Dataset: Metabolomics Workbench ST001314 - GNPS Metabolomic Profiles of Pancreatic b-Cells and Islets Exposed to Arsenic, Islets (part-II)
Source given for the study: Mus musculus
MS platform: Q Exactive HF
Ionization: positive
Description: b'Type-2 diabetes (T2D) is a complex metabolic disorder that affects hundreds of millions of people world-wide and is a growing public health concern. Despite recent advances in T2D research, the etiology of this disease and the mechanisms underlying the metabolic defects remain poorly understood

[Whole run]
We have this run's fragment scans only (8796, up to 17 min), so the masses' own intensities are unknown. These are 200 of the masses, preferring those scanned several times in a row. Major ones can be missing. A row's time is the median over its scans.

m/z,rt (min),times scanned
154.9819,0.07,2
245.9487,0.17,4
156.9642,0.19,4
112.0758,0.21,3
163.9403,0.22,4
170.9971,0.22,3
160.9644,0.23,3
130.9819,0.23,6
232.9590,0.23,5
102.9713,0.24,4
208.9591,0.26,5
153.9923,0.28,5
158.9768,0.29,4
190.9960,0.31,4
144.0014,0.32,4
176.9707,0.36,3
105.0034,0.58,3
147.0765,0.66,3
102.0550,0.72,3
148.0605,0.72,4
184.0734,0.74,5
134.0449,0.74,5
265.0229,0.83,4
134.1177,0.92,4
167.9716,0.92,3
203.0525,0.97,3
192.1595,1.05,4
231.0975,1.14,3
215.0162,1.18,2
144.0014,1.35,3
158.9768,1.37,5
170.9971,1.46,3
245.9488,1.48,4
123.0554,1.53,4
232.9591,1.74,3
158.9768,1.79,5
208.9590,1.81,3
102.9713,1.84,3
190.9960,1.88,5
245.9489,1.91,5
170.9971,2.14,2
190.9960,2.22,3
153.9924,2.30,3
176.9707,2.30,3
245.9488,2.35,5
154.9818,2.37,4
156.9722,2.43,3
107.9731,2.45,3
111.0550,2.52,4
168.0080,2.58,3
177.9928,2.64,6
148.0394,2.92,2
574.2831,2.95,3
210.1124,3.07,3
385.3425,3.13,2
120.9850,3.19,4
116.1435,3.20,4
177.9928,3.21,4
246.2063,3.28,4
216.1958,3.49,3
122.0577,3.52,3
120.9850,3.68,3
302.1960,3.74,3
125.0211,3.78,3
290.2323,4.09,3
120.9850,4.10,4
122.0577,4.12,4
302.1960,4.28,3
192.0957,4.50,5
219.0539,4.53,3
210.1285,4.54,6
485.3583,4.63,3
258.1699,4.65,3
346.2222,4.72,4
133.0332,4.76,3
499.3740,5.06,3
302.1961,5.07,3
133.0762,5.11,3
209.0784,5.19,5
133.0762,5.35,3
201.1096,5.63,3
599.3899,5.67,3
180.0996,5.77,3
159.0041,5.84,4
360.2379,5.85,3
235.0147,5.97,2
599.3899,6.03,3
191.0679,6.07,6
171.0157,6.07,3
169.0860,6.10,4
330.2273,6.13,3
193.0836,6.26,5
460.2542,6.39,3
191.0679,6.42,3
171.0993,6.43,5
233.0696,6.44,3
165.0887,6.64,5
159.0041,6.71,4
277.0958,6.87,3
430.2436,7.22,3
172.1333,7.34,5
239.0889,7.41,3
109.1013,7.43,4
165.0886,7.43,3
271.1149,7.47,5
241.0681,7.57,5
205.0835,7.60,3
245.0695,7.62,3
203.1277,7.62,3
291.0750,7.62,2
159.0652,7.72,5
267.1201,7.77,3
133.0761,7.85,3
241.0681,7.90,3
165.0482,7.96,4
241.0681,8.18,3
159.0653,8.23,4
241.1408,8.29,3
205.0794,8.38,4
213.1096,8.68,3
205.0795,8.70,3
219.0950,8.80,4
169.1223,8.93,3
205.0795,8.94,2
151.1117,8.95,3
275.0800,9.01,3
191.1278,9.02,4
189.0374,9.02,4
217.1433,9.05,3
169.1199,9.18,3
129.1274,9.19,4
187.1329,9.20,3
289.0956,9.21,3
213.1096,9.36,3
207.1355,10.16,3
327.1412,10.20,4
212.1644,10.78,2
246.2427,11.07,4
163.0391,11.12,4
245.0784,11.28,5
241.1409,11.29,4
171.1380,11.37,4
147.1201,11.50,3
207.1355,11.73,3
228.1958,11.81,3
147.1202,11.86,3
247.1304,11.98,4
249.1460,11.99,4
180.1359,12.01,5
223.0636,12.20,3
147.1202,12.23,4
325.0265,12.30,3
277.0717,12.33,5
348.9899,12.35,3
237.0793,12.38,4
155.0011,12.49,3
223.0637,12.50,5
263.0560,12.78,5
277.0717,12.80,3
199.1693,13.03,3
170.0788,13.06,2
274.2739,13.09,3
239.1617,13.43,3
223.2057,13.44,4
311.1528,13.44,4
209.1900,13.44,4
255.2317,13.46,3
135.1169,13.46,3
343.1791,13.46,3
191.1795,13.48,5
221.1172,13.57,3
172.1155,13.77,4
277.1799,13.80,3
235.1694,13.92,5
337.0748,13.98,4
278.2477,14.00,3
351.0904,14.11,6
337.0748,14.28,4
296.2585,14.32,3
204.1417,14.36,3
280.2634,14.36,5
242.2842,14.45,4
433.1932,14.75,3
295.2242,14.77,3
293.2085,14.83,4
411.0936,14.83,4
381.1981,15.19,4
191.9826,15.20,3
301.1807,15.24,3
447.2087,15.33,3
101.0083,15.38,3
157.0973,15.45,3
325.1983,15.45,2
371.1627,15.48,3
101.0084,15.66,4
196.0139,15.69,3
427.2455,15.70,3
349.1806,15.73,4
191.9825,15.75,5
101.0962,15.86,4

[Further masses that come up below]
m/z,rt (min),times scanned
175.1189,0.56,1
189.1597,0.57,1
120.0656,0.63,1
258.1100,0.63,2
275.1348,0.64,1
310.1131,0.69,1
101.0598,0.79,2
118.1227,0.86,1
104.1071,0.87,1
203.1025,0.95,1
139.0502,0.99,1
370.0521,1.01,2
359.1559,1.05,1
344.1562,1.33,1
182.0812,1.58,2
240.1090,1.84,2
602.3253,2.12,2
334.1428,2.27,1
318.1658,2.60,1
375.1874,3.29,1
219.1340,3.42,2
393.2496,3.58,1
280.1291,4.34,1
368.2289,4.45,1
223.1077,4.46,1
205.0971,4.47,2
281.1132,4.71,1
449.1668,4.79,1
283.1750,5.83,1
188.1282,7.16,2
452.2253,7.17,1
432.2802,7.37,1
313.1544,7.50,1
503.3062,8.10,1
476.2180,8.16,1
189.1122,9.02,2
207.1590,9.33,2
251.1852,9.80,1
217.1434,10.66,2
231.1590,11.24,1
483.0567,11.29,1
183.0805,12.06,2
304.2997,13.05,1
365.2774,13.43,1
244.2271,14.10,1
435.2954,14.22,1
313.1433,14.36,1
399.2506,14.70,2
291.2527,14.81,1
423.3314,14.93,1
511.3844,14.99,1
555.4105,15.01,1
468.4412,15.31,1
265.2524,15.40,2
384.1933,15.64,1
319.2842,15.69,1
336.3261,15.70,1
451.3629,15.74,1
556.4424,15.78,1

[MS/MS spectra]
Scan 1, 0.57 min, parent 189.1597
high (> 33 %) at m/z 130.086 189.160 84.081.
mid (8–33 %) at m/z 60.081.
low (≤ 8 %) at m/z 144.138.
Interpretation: C9H20N2O2, seen as [M+H]+. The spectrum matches Nepsilon,nepsilon,nepsilon-trimethyllysine, C(CCC(N)C(=O)[O-])C[N+](C)(C)C (MSI level 2). A positional isomer or stereoisomer could give the same spectrum. Compound class: Organic acids and derivatives > Carboxylic acids and derivatives.
Peak assignments: 60.081 = C3H10N+ protonated trimethylamine | 84.081 = C5H10N+ | 130.086 = C6H12NO2+ | 144.138 = C8H18NO+ | 189.160 = C9H21N2O2+ precursor

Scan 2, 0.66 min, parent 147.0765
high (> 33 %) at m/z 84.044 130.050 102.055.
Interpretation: [M+H]+, C5H10N2O3, NC(=O)CCC(N)C(=O)O, Glutamine [level 2] No standard was run, so an isomer is possible. Compound class: Organic acids and derivatives > Carboxylic acids and derivatives.
Peak assignments: 84.044 = C4H6NO+ | 102.055 = C4H8NO2+ | 130.050 = C5H8NO3+

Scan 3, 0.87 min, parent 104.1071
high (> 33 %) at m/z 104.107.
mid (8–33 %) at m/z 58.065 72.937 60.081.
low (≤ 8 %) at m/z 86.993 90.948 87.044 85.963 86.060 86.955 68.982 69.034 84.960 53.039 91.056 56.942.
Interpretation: [M]+ of C5H14NO; best candidate, uncertain: Choline, C[N+](C)(C)CCO.

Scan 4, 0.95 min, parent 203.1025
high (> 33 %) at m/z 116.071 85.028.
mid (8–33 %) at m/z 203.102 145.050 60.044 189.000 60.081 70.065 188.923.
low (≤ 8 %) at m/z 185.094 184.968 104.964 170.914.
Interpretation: [M+H]+ of C8H14N2O4; a weak lead is Ser-Pro, NC(CO)C(=O)N1CCCC1C(=O)O or something close to it. Confidence 0.68. Class: Carboxylic acids and derivatives.
Peak assignments: 60.044 = C2H6NO+ | 60.081 = C3H10N+ | 70.065 = C4H8N+ | 85.028 = C4H5O2+ | 116.071 = C5H10NO2+ | 145.050 = C6H9O4+ | 203.102 = C8H15N2O4+ precursor

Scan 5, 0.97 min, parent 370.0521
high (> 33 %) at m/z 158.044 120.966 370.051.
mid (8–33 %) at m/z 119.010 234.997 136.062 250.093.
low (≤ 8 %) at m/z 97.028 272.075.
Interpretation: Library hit: adenosine 5'-monophosphate; C10H14N5O7P; [M+Na]+; Nc1ncnc2c1ncn2C1OC(COP(=O)(O)O)C(O)C1O. Isomers are not excluded. Belongs to Purine nucleotides.
Peak assignments: 97.028 = C5H5O2+ | 119.010 = C5H4NaO2+ | 136.062 = C5H6N5+ protonated adenine | 158.044 = C5H5N5Na+ | 234.997 = C5H9NaO7P+ | 370.051 = C10H14N5NaO7P+ precursor

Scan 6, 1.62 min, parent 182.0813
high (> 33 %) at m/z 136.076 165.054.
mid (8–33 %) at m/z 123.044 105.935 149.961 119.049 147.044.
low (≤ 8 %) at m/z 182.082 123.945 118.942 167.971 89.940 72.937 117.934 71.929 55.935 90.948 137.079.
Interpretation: Tyrosine, NC(Cc1ccc(O)cc1)C(=O)O; C9H11NO3, [M+H]+. No standard was run. Confidence 0.99. Class: Carboxylic acids and derivatives.
Candidates for C9H11NO3 [M+H]+, with the chance of each: 99% Tyrosine, NC(Cc1ccc(O)cc1)C(=O)O | 1% something else
Peak assignments: 119.049 = C8H7O+ | 123.044 = C7H7O2+ | 136.076 = C8H10NO+ tyrosine immonium | 147.044 = C9H7O2+ | 165.054 = C9H9O3+ | 182.082 = C9H12NO3+ precursor

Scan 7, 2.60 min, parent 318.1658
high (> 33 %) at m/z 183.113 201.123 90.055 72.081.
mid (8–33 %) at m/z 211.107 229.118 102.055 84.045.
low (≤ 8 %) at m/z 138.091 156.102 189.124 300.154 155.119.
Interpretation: [M+H]+ of C13H23N3O6; a weak lead is Glu-Val-Ala, CC(NC(=O)C(NC(=O)C(N)CCC(=O)O)C(C)C)C(=O)O or something close to it. Confidence 0.51.
Candidates for C13H23N3O6 [M+H]+, with the chance of each: 24% Glu-Val-Ala, CC(NC(=O)C(NC(=O)C(N)CCC(=O)O)C(C)C)C(=O)O | 76% something else
Peak assignments: 72.081 = C4H10N+ | 84.045 = C4H6NO+ | 90.055 = C3H8NO2+ | 102.055 = C4H8NO2+ | 138.091 = C8H12NO+ | 155.119 = C8H15N2O+ | 156.102 = C8H14NO2+ | 183.113 = C9H15N2O2+ | 189.124 = C8H17N2O3+ | 201.123 = C9H17N2O3+ | 211.107 = C10H15N2O3+ | 229.118 = C10H17N2O4+

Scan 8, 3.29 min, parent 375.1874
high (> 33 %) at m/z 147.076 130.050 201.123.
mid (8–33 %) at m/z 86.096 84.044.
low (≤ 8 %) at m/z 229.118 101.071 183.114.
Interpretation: [M+H]+ of C15H26N4O7; a weak lead is Leu-Asp-Gln, CC(C)CC(N)C(=O)NC(CC(=O)O)C(=O)NC(CCC(N)=O)C(=O)O or something close to it. Confidence 0.51.
Peak assignments: 84.044 = C4H6NO+ | 86.096 = C5H12N+ | 101.071 = C4H9N2O+ | 130.050 = C5H8NO3+ | 147.076 = C5H11N2O3+ | 183.114 = C9H15N2O2+ | 201.123 = C9H17N2O3+ | 229.118 = C10H17N2O4+

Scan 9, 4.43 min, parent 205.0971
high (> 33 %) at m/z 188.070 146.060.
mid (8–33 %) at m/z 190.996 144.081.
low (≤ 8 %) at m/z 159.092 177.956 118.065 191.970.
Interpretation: Level 2: Tryptophan | C11H12N2O2 | [M+H]+ | NC(Cc1c[nH]c2ccccc12)C(=O)O Could also be O=C(O)CNCc1c[nH]c2ccccc12. (Indoles and derivatives).
Peak assignments: 118.065 = C8H8N+ | 144.081 = C10H10N+ | 146.060 = C9H8NO+ | 159.092 = C10H11N2+ | 188.070 = C11H10NO2+

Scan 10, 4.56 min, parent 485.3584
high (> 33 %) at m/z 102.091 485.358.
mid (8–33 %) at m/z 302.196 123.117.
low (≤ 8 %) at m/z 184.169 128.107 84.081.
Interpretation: Likely CC1(C)CC(OC(=O)CCC(=O)OC2CC(C)(C)N(CCO)C(C)(C)C2)CC(C)(C)N1CCO (C26H48N2O6, [M+H]+). Confidence 0.72. Class: Piperidines.
Candidates for C26H48N2O6 [M+H]+, with the chance of each: 72% CC1(C)CC(OC(=O)CCC(=O)OC2CC(C)(C)N(CCO)C(C)(C)C2)CC(C)(C)N1CCO | 4% CCON1C(C)(C)CC(OC(=O)CCC(=O)OC2CC(C)(C)N(OCC)C(C)(C)C2)CC1(C)C | 24% something else
Peak assignments: 84.081 = C5H10N+ tetrahydropyridinium (piperidine type) | 102.091 = C5H12NO+ | 123.117 = C9H15+ | 128.107 = C7H14NO+ | 184.169 = C11H22NO+ (piece *C1CC(C)(C)N(CCO)C(C)(C)C1) | 302.196 = C15H28NO5+ (piece *OC(=O)CCC(=O)OC1CC(C)(C)N(CCO)C(C)(C)C1) | 485.358 = C26H49N2O6+ precursor

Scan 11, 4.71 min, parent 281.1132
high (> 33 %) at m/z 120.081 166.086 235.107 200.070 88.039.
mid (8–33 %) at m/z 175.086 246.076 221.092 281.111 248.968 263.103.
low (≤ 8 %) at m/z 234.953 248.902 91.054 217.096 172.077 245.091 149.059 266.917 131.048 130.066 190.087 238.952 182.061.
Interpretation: Level 2: Asp-Phe | C13H16N2O5 | [M+H]+ | NC(CC(=O)O)C(O)=NC(Cc1ccccc1)C(=O)O No standard was run, so an isomer is possible.
Peak assignments: 88.039 = C3H6NO2+ | 91.054 = C7H7+ benzyl/tropylium | 120.081 = C8H10N+ phenylalanine immonium | 130.066 = C9H8N+ | 131.048 = C9H7O+ | 149.059 = C9H9O2+ (piece *C(Cc1ccccc1)C(=O)O) | 166.086 = C9H12NO2+ | 175.086 = C10H11N2O+ | 190.087 = C11H12NO2+ | 200.070 = C12H10NO2+ | 217.096 = C12H13N2O2+ | 221.092 = C11H13N2O3+ (piece *C(N)C(O)=NC(Cc1ccccc1)C(=O)O) | 235.107 = C12H15N2O3+ | 245.091 = C13H13N2O3+ | 246.076 = C13H12NO4+ | 263.103 = C13H15N2O4+ | 281.111 = C13H17N2O5+ precursor

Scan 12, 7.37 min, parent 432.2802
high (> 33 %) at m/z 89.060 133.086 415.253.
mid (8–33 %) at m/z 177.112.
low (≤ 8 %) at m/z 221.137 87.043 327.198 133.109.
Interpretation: Likely Nonaethylene glycol, OCCOCCOCCOCCOCCOCCOCCOCCOCCO (C18H38O10, [M+NH4]+). Confidence 0.88. Class: Organooxygen compounds.
Candidates for C18H38O10 [M+NH4]+, with the chance of each: 88% Nonaethylene glycol, OCCOCCOCCOCCOCCOCCOCCOCCOCCO | 12% something else
Peak assignments: 87.043 = C4H7O2+ | 89.060 = C4H9O2+ (piece *CCOCCO) | 133.086 = C6H13O3+ (piece *CCOCCOCCO) | 177.112 = C8H17O4+ (piece *CCOCCOCCOCCO) | 415.253 = C18H39O10+

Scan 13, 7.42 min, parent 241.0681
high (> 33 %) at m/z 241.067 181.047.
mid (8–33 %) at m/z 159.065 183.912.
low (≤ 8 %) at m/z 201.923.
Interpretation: Likely triacetin, CC(=O)OCC(COC(C)=O)OC(C)=O (C9H14O6, [M+Na]+). Confidence 0.89.
Candidates for C9H14O6 [M+Na]+, with the chance of each: 89% triacetin, CC(=O)OCC(COC(C)=O)OC(C)=O | 11% something else
Peak assignments: 159.065 = C7H11O4+ | 181.047 = C7H10NaO4+ | 241.067 = C9H14NaO6+ precursor

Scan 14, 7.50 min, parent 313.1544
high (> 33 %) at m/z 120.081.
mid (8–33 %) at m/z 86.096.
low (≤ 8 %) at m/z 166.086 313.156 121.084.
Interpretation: [M+H]+ of C18H20N2O3: Phe-Phe, NC(Cc1ccccc1)C(=O)NC(Cc1ccccc1)C(=O)O, or an isomer much like it. Confidence 0.95. Class: Carboxylic acids and derivatives.
Peak assignments: 86.096 = C5H12N+ | 120.081 = C8H10N+ | 166.086 = C9H12NO2+ | 313.156 = C18H21N2O3+ precursor

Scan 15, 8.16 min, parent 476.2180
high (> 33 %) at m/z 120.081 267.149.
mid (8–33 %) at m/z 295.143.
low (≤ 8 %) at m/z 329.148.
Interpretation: [M+H]+ of C27H29N3O5; a weak lead is Phe-Phe-Tyr, NC(Cc1ccccc1)C(=O)NC(Cc1ccccc1)C(=O)NC(Cc1ccc(O)cc1)C(=O)O or something close to it. Confidence 0.57.
Peak assignments: 120.081 = C8H10N+ | 267.149 = C17H19N2O+ | 295.143 = C18H19N2O2+

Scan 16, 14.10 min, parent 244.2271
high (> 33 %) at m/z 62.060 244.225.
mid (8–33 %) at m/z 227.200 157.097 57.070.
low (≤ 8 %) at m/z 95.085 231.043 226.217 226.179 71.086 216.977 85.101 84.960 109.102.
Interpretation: [M+H]+ of NAE 12:0, C14H29NO2 (rule-based lipid annotation).
Peak assignments: 57.070 = C4H9+ | 62.060 = C2H8NO+ | 71.086 = C5H11+ | 85.101 = C6H13+ | 95.085 = C7H11+ | 109.102 = C8H13+ | 226.217 = C14H28NO+ | 227.200 = C14H27O2+ | 244.225 = C14H30NO2+ precursor

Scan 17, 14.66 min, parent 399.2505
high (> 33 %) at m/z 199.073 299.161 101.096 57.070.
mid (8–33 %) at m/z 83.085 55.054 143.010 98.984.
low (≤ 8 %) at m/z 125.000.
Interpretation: Tri(butoxyethyl)phosphate, CCCCOCCOP(=O)(OCCOCCCC)OCCOCCCC; C18H39O7P, [M+H]+. No standard was run. Confidence 0.97.
Candidates for C18H39O7P [M+H]+, with the chance of each: 97% Tri(butoxyethyl)phosphate, CCCCOCCOP(=O)(OCCOCCCC)OCCOCCCC | 3% something else
Peak assignments: 55.054 = C4H7+ | 57.070 = C4H9+ (piece *CCCC) | 83.085 = C6H11+ | 98.984 = H4O4P+ | 101.096 = C6H13O+ (piece *CCOCCCC) | 125.000 = C2H6O4P+ | 143.010 = C2H8O5P+ | 199.073 = C6H16O5P+ | 299.161 = C12H28O6P+ (piece *OP(=O)(OCCOCCCC)OCCOCCCC)

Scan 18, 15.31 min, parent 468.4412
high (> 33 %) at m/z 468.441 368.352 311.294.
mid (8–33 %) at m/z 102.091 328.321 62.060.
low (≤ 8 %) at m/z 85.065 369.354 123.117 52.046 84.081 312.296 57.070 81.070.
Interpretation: Likely CCCCCCCCCCCCCCCCCC(=O)OCCN1C(C)(C)CC(O)CC1(C)C or a close isomer (C29H57NO3, [M+H]+). Confidence 0.71. Class: Fatty Acyls.
Peak assignments: 57.070 = C4H9+ | 62.060 = C2H8NO+ | 81.070 = C6H9+ | 84.081 = C5H10N+ | 85.065 = C5H9O+ | 102.091 = C5H12NO+ | 123.117 = C9H15+ | 311.294 = C20H39O2+ | 328.321 = C20H42NO2+ | 368.352 = C23H46NO2+ | 468.441 = C29H58NO3+ precursor

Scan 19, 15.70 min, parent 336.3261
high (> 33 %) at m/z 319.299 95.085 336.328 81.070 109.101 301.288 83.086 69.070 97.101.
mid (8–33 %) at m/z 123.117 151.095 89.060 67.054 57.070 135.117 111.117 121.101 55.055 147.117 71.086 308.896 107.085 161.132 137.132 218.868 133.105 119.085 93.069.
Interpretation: Tentatively the lipid FA 22:2 amide (C22H41NO, [M+H]+). Confidence 0.60.
Peak assignments: 55.055 = C4H7+ | 57.070 = C4H9+ | 67.054 = C5H7+ | 69.070 = C5H9+ | 71.086 = C5H11+ | 81.070 = C6H9+ | 83.086 = C6H11+ | 93.069 = C7H9+ | 95.085 = C7H11+ | 97.101 = C7H13+ | 107.085 = C8H11+ | 109.101 = C8H13+ | 111.117 = C8H15+ | 119.085 = C9H11+ | 121.101 = C9H13+ | 123.117 = C9H15+ | 135.117 = C10H15+ | 137.132 = C10H17+ | 147.117 = C11H15+ | 161.132 = C12H17+ | 301.288 = C22H37+ | 319.299 = C22H39O+ | 336.328 = C22H42NO+ precursor

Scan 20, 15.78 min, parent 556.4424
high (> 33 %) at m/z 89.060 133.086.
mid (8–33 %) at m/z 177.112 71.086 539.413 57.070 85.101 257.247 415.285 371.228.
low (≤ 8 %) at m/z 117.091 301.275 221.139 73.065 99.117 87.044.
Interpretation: [M+NH4]+ of C28H58O9; a weak lead is Octaethylene glycol monododecyl ether, CCCCCCCCCCCCOCCOCCOCCOCCOCCOCCOCCOCCO or something close to it. Confidence 0.56. Class: Organooxygen compounds.
Peak assignments: 57.070 = C4H9+ | 71.086 = C5H11+ | 73.065 = C4H9O+ | 85.101 = C6H13+ | 87.044 = C4H7O2+ | 89.060 = C4H9O2+ | 99.117 = C7H15+ | 117.091 = C6H13O2+ | 133.086 = C6H13O3+ | 177.112 = C8H17O4+ | 257.247 = C16H33O2+

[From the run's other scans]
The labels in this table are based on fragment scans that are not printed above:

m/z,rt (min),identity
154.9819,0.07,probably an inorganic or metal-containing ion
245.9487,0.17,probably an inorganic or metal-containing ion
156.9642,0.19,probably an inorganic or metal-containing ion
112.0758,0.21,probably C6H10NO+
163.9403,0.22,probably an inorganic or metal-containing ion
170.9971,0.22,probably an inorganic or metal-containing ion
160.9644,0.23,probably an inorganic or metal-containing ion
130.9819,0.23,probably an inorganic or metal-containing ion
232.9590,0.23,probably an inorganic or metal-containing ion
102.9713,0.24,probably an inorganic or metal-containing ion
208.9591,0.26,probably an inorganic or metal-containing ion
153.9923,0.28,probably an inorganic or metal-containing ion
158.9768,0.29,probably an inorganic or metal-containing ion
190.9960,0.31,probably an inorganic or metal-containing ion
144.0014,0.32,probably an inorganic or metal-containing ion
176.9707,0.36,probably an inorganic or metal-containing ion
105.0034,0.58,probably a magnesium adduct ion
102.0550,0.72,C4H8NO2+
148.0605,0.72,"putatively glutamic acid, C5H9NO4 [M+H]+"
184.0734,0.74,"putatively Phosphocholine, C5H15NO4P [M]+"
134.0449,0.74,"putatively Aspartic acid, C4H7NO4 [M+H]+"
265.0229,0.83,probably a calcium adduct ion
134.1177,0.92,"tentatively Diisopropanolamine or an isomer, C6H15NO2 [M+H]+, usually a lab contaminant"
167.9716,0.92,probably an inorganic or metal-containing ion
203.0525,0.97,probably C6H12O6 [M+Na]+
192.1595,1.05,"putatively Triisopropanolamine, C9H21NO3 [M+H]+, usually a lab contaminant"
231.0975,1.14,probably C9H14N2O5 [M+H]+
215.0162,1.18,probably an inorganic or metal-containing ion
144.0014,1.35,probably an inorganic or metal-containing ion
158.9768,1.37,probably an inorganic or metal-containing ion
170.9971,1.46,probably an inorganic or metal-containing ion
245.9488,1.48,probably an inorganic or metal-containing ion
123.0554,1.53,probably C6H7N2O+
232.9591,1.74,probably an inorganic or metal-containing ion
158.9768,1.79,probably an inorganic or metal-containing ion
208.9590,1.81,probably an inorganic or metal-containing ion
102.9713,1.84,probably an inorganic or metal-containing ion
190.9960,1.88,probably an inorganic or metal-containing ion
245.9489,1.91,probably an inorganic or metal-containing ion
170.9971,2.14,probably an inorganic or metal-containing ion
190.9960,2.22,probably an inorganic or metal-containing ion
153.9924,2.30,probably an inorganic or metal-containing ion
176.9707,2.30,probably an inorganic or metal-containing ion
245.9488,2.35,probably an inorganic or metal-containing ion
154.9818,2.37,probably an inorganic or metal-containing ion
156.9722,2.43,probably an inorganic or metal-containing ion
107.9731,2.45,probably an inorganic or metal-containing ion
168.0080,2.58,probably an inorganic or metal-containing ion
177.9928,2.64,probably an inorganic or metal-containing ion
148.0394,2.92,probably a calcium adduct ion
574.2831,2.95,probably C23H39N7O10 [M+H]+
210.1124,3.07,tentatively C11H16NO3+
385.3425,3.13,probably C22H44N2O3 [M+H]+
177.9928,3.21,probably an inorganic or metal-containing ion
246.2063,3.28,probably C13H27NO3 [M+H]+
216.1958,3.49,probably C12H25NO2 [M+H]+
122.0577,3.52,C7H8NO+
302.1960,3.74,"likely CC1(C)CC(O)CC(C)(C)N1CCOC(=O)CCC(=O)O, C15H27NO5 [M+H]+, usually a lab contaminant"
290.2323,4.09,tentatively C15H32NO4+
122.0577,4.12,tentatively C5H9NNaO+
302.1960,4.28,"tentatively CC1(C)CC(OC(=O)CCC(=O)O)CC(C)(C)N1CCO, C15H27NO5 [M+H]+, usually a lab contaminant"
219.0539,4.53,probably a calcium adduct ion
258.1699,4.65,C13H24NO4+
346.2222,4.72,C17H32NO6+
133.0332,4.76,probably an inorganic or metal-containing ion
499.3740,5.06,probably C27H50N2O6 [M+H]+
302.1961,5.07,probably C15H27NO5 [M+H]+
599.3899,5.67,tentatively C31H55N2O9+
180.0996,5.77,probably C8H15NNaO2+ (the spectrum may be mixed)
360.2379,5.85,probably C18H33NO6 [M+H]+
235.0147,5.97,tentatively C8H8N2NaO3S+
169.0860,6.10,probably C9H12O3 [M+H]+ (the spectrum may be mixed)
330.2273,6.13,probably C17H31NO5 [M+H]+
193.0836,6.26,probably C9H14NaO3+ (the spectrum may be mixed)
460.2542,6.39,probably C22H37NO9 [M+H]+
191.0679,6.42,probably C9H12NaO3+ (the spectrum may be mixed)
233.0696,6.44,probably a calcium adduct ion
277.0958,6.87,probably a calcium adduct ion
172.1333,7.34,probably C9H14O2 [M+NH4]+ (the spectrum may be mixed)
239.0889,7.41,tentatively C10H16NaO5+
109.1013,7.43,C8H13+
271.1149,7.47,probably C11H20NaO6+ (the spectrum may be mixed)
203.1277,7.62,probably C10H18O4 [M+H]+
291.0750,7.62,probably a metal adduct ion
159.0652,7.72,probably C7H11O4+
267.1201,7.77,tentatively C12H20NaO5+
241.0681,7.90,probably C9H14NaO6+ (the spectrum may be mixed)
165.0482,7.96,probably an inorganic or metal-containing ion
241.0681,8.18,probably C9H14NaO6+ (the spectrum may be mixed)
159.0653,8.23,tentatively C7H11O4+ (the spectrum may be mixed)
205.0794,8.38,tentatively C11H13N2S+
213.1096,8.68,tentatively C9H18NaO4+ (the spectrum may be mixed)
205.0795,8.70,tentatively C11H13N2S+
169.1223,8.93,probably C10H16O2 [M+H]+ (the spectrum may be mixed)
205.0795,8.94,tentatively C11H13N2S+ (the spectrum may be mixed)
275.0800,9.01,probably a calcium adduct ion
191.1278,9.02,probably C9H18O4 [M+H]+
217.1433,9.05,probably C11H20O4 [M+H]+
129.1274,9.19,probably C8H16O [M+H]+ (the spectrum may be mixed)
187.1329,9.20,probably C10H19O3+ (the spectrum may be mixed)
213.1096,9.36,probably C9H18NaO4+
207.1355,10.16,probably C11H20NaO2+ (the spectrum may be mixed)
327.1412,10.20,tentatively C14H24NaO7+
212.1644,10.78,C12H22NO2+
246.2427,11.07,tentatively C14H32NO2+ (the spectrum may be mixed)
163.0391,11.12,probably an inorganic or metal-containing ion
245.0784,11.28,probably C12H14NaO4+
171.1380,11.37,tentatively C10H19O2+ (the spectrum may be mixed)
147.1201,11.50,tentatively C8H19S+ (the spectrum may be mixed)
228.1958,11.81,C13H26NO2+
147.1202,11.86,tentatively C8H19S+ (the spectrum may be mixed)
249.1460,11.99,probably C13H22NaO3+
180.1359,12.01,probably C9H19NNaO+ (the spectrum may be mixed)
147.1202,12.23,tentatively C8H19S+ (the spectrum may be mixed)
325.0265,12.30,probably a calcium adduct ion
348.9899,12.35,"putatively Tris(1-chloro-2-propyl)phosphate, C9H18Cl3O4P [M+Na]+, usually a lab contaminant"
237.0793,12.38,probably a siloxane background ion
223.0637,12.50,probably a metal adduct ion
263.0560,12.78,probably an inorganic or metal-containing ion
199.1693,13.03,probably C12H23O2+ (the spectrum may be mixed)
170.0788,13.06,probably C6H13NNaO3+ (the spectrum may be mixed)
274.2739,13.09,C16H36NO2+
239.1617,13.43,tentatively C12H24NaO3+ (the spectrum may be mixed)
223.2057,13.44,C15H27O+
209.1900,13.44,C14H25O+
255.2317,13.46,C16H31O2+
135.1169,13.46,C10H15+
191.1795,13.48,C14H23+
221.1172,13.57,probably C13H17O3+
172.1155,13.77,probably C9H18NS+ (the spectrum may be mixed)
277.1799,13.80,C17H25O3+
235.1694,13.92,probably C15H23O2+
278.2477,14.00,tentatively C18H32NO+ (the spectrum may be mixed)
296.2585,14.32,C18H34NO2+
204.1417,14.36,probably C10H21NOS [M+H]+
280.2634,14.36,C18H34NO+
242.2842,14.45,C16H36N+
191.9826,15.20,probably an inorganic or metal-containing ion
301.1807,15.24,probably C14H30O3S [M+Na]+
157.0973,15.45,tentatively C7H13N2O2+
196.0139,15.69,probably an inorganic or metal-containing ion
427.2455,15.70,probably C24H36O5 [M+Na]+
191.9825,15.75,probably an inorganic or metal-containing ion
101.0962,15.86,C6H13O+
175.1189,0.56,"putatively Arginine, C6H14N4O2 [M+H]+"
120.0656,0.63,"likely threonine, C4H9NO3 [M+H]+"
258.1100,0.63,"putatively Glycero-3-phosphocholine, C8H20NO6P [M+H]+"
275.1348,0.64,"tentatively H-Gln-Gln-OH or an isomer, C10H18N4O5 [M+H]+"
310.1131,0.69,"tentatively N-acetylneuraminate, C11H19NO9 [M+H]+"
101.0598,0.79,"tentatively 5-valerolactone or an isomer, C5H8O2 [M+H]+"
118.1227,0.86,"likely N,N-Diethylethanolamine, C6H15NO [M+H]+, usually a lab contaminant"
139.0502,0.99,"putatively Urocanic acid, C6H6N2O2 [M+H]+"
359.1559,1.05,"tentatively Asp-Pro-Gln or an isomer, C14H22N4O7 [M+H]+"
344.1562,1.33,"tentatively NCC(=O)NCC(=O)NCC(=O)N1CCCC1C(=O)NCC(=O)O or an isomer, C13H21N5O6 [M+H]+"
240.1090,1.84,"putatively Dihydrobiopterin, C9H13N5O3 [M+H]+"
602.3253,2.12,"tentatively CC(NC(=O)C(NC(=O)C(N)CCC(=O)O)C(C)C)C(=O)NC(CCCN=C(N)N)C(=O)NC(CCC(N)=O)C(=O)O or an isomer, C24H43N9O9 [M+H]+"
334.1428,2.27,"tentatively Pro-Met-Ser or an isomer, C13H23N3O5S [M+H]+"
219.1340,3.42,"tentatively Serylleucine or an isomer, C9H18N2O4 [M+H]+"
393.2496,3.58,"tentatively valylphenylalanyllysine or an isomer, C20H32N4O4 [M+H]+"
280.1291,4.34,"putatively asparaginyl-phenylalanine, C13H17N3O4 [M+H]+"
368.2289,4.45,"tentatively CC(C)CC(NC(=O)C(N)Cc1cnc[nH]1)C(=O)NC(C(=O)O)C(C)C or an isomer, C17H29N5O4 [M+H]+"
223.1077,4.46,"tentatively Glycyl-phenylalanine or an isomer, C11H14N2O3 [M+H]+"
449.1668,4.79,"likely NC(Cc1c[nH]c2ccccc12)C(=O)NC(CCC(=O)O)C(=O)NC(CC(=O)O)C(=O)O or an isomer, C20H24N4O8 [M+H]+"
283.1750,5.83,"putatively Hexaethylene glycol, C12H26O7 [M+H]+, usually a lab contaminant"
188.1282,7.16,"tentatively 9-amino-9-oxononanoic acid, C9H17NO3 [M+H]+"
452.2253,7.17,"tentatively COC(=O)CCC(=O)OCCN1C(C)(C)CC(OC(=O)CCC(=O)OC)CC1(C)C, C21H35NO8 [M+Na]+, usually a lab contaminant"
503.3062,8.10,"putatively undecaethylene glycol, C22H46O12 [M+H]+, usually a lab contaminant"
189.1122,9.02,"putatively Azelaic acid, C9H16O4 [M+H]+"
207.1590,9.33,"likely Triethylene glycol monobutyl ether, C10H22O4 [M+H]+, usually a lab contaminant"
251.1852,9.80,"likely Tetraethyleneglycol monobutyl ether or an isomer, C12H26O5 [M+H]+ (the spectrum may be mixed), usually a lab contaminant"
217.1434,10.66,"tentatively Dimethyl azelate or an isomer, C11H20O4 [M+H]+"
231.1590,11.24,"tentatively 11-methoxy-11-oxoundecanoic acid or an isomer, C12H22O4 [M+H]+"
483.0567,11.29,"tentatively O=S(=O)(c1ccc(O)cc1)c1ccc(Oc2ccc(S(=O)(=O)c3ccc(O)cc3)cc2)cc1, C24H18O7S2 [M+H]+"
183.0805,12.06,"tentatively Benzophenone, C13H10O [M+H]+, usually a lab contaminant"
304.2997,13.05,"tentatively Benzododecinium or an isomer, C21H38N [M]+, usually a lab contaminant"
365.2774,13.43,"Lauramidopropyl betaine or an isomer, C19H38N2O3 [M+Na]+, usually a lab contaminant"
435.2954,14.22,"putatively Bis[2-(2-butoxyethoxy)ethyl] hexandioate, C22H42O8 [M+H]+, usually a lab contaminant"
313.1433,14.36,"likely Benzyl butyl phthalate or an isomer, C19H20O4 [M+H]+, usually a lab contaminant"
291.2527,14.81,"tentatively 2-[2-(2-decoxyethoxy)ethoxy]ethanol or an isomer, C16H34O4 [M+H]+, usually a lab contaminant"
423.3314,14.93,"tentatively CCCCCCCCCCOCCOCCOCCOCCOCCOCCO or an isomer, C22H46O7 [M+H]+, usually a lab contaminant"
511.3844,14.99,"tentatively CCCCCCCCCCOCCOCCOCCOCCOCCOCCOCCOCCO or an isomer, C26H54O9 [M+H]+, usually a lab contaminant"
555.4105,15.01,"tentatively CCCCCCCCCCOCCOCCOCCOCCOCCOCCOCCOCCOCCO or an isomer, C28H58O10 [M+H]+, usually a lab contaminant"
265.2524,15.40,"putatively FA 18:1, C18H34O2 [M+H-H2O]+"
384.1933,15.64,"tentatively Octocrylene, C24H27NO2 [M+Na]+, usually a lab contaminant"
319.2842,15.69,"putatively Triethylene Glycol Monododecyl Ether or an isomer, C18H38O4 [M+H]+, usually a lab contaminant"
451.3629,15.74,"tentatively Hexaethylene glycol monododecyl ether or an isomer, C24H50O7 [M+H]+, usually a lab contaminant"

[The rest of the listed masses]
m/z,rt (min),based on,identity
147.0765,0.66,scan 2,"putatively Glutamine, C5H10N2O3 [M+H]+"
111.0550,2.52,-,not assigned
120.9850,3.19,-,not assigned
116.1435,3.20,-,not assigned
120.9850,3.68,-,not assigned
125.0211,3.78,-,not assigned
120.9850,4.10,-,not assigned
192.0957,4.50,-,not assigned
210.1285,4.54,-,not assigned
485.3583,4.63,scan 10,"likely CC1(C)CC(OC(=O)CCC(=O)OC2CC(C)(C)N(CCO)C(C)(C)C2)CC(C)(C)N1CCO, C26H48N2O6 [M+H]+, usually a lab contaminant"
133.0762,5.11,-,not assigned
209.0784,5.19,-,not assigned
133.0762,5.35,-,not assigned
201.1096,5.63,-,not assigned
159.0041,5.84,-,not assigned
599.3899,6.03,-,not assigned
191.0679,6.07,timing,probably [M+Na]+ of the molecule that gives 169.0860 (C9H12O3)
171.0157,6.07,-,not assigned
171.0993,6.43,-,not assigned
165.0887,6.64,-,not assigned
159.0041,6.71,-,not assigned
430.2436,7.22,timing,"probably [M+H]+ of the molecule that gives 452.2253 (C21H35NO8), usually a lab contaminant"
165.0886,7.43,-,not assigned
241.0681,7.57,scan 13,"likely triacetin, C9H14O6 [M+Na]+"
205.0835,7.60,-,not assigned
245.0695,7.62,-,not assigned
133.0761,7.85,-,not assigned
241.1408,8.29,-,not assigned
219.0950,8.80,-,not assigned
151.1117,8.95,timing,probably [M+H-H2O]+ of the molecule that gives 169.1223 (C10H16O2)
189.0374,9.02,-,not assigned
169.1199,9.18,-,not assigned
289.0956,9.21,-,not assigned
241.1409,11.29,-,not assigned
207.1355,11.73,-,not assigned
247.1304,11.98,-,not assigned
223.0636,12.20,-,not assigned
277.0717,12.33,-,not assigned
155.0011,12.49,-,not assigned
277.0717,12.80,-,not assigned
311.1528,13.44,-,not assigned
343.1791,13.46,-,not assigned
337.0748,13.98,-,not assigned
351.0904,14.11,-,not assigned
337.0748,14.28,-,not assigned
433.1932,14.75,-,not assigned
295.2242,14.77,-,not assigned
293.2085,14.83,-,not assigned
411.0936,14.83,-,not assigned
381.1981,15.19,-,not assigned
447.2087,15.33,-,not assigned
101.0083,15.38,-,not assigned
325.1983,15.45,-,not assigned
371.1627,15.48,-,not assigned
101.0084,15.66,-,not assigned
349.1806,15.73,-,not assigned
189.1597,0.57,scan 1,"putatively Nepsilon,nepsilon,nepsilon-trimethyllysine, C9H20N2O2 [M+H]+"
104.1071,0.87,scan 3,"tentatively Choline, C5H14NO [M]+"
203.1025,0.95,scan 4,"tentatively Ser-Pro or an isomer, C8H14N2O4 [M+H]+"
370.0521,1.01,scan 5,"putatively adenosine 5'-monophosphate, C10H14N5O7P [M+Na]+"
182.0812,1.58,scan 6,"Tyrosine, C9H11NO3 [M+H]+"
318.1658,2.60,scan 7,"tentatively Glu-Val-Ala or an isomer, C13H23N3O6 [M+H]+"
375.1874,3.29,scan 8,"tentatively Leu-Asp-Gln or an isomer, C15H26N4O7 [M+H]+"
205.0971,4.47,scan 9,"putatively Tryptophan or an isomer, C11H12N2O2 [M+H]+"
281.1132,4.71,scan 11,"putatively Asp-Phe, C13H16N2O5 [M+H]+"
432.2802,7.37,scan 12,"likely Nonaethylene glycol, C18H38O10 [M+NH4]+, usually a lab contaminant"
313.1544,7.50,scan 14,"Phe-Phe or an isomer, C18H20N2O3 [M+H]+"
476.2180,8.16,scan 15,"tentatively Phe-Phe-Tyr or an isomer, C27H29N3O5 [M+H]+"
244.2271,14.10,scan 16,"NAE 12:0, C14H29NO2 [M+H]+"
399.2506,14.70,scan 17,"Tri(butoxyethyl)phosphate, C18H39O7P [M+H]+, usually a lab contaminant"
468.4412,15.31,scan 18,"likely CCCCCCCCCCCCCCCCCC(=O)OCCN1C(C)(C)CC(O)CC1(C)C or an isomer, C29H57NO3 [M+H]+, usually a lab contaminant"
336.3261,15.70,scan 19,"tentatively FA 22:2 amide, C22H41NO [M+H]+, usually a lab contaminant"
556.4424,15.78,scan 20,"tentatively Octaethylene glycol monododecyl ether or an isomer, C28H58O9 [M+NH4]+, usually a lab contaminant"

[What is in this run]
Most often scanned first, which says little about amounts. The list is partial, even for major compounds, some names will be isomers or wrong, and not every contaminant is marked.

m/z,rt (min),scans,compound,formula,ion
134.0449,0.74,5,putatively Aspartic acid,C4H7NO4,[M+H]+
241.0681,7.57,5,likely triacetin,C9H14O6,[M+Na]+
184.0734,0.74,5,putatively Phosphocholine,C5H15NO4P,[M]+
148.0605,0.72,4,putatively glutamic acid,C5H9NO4,[M+H]+
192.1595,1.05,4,"putatively Triisopropanolamine, usually a lab contaminant",C9H21NO3,[M+H]+
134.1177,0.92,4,"tentatively Diisopropanolamine or an isomer, usually a lab contaminant",C6H15NO2,[M+H]+
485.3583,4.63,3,"likely CC1(C)CC(OC(=O)CCC(=O)OC2CC(C)(C)N(CCO)C(C)(C)C2)CC(C)(C)N1CCO, usually a lab contaminant",C26H48N2O6,[M+H]+
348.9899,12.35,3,"putatively Tris(1-chloro-2-propyl)phosphate, usually a lab contaminant",C9H18Cl3O4P,[M+Na]+
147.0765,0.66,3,putatively Glutamine,C5H10N2O3,[M+H]+
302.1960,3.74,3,"likely CC1(C)CC(O)CC(C)(C)N1CCOC(=O)CCC(=O)O, usually a lab contaminant",C15H27NO5,[M+H]+
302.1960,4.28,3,"tentatively CC1(C)CC(OC(=O)CCC(=O)O)CC(C)(C)N1CCO, usually a lab contaminant",C15H27NO5,[M+H]+
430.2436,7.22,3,"tentatively COC(=O)CCC(=O)OCCN1C(C)(C)CC(OC(=O)CCC(=O)OC)CC1(C)C, usually a lab contaminant",C21H35NO8,probably [M+H]+
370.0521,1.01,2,putatively adenosine 5'-monophosphate,C10H14N5O7P,[M+Na]+
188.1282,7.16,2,tentatively 9-amino-9-oxononanoic acid,C9H17NO3,[M+H]+
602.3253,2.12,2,tentatively CC(NC(=O)C(NC(=O)C(N)CCC(=O)O)C(C)C)C(=O)NC(CCCN=C(N)N)C(=O)NC(CCC(N)=O)C(=O)O or an isomer,C24H43N9O9,[M+H]+
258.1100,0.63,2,putatively Glycero-3-phosphocholine,C8H20NO6P,[M+H]+
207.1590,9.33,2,"likely Triethylene glycol monobutyl ether, usually a lab contaminant",C10H22O4,[M+H]+
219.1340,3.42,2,tentatively Serylleucine or an isomer,C9H18N2O4,[M+H]+
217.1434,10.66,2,tentatively Dimethyl azelate or an isomer,C11H20O4,[M+H]+
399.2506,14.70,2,"Tri(butoxyethyl)phosphate, usually a lab contaminant",C18H39O7P,[M+H]+
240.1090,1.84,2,putatively Dihydrobiopterin,C9H13N5O3,[M+H]+
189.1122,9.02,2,putatively Azelaic acid,C9H16O4,[M+H]+
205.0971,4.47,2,putatively Tryptophan or an isomer,C11H12N2O2,[M+H]+
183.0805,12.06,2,"tentatively Benzophenone, usually a lab contaminant",C13H10O,[M+H]+
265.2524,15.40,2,putatively FA 18:1,C18H34O2,[M+H-H2O]+
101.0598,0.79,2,tentatively 5-valerolactone or an isomer,C5H8O2,[M+H]+
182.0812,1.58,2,Tyrosine,C9H11NO3,[M+H]+
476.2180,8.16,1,tentatively Phe-Phe-Tyr or an isomer,C27H29N3O5,[M+H]+
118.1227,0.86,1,"likely N,N-Diethylethanolamine, usually a lab contaminant",C6H15NO,[M+H]+
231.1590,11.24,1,tentatively 11-methoxy-11-oxoundecanoic acid or an isomer,C12H22O4,[M+H]+
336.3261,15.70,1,"tentatively FA 22:2 amide, usually a lab contaminant",C22H41NO,[M+H]+
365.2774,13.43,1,"Lauramidopropyl betaine or an isomer, usually a lab contaminant",C19H38N2O3,[M+Na]+
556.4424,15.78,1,"tentatively Octaethylene glycol monododecyl ether or an isomer, usually a lab contaminant",C28H58O9,[M+NH4]+
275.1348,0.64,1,tentatively H-Gln-Gln-OH or an isomer,C10H18N4O5,[M+H]+
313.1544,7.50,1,Phe-Phe or an isomer,C18H20N2O3,[M+H]+
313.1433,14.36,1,"likely Benzyl butyl phthalate or an isomer, usually a lab contaminant",C19H20O4,[M+H]+
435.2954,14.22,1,"putatively Bis[2-(2-butoxyethoxy)ethyl] hexandioate, usually a lab contaminant",C22H42O8,[M+H]+
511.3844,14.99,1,"tentatively CCCCCCCCCCOCCOCCOCCOCCOCCOCCOCCOCCO or an isomer, usually a lab contaminant",C26H54O9,[M+H]+
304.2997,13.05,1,"tentatively Benzododecinium or an isomer, usually a lab contaminant",C21H38N,[M]+
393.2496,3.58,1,tentatively valylphenylalanyllysine or an isomer,C20H32N4O4,[M+H]+
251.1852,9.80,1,"likely Tetraethyleneglycol monobutyl ether or an isomer (the spectrum may be mixed), usually a lab contaminant",C12H26O5,[M+H]+
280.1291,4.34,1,putatively asparaginyl-phenylalanine,C13H17N3O4,[M+H]+
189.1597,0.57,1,"putatively Nepsilon,nepsilon,nepsilon-trimethyllysine",C9H20N2O2,[M+H]+
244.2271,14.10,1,NAE 12:0,C14H29NO2,[M+H]+
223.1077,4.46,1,tentatively Glycyl-phenylalanine or an isomer,C11H14N2O3,[M+H]+
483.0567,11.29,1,tentatively O=S(=O)(c1ccc(O)cc1)c1ccc(Oc2ccc(S(=O)(=O)c3ccc(O)cc3)cc2)cc1,C24H18O7S2,[M+H]+
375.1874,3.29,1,tentatively Leu-Asp-Gln or an isomer,C15H26N4O7,[M+H]+
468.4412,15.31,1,"likely CCCCCCCCCCCCCCCCCC(=O)OCCN1C(C)(C)CC(O)CC1(C)C or an isomer, usually a lab contaminant",C29H57NO3,[M+H]+
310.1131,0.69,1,tentatively N-acetylneuraminate,C11H19NO9,[M+H]+
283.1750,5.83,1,"putatively Hexaethylene glycol, usually a lab contaminant",C12H26O7,[M+H]+
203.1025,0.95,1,tentatively Ser-Pro or an isomer,C8H14N2O4,[M+H]+
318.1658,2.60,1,tentatively Glu-Val-Ala or an isomer,C13H23N3O6,[M+H]+
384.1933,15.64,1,"tentatively Octocrylene, usually a lab contaminant",C24H27NO2,[M+Na]+
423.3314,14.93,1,"tentatively CCCCCCCCCCOCCOCCOCCOCCOCCOCCO or an isomer, usually a lab contaminant",C22H46O7,[M+H]+
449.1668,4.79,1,likely NC(Cc1c[nH]c2ccccc12)C(=O)NC(CCC(=O)O)C(=O)NC(CC(=O)O)C(=O)O or an isomer,C20H24N4O8,[M+H]+
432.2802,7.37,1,"likely Nonaethylene glycol, usually a lab contaminant",C18H38O10,[M+NH4]+
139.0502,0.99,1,putatively Urocanic acid,C6H6N2O2,[M+H]+
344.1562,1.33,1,tentatively NCC(=O)NCC(=O)NCC(=O)N1CCCC1C(=O)NCC(=O)O or an isomer,C13H21N5O6,[M+H]+
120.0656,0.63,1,likely threonine,C4H9NO3,[M+H]+
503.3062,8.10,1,"putatively undecaethylene glycol, usually a lab contaminant",C22H46O12,[M+H]+
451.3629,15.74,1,"tentatively Hexaethylene glycol monododecyl ether or an isomer, usually a lab contaminant",C24H50O7,[M+H]+
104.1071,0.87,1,tentatively Choline,C5H14NO,[M]+
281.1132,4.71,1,putatively Asp-Phe,C13H16N2O5,[M+H]+
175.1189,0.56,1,putatively Arginine,C6H14N4O2,[M+H]+
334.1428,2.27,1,tentatively Pro-Met-Ser or an isomer,C13H23N3O5S,[M+H]+
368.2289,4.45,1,tentatively CC(C)CC(NC(=O)C(N)Cc1cnc[nH]1)C(=O)NC(C(=O)O)C(C)C or an isomer,C17H29N5O4,[M+H]+
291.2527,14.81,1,"tentatively 2-[2-(2-decoxyethoxy)ethoxy]ethanol or an isomer, usually a lab contaminant",C16H34O4,[M+H]+
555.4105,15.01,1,"tentatively CCCCCCCCCCOCCOCCOCCOCCOCCOCCOCCOCCOCCO or an isomer, usually a lab contaminant",C28H58O10,[M+H]+
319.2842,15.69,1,"putatively Triethylene Glycol Monododecyl Ether or an isomer, usually a lab contaminant",C18H38O4,[M+H]+
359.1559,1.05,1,tentatively Asp-Pro-Gln or an isomer,C14H22N4O7,[M+H]+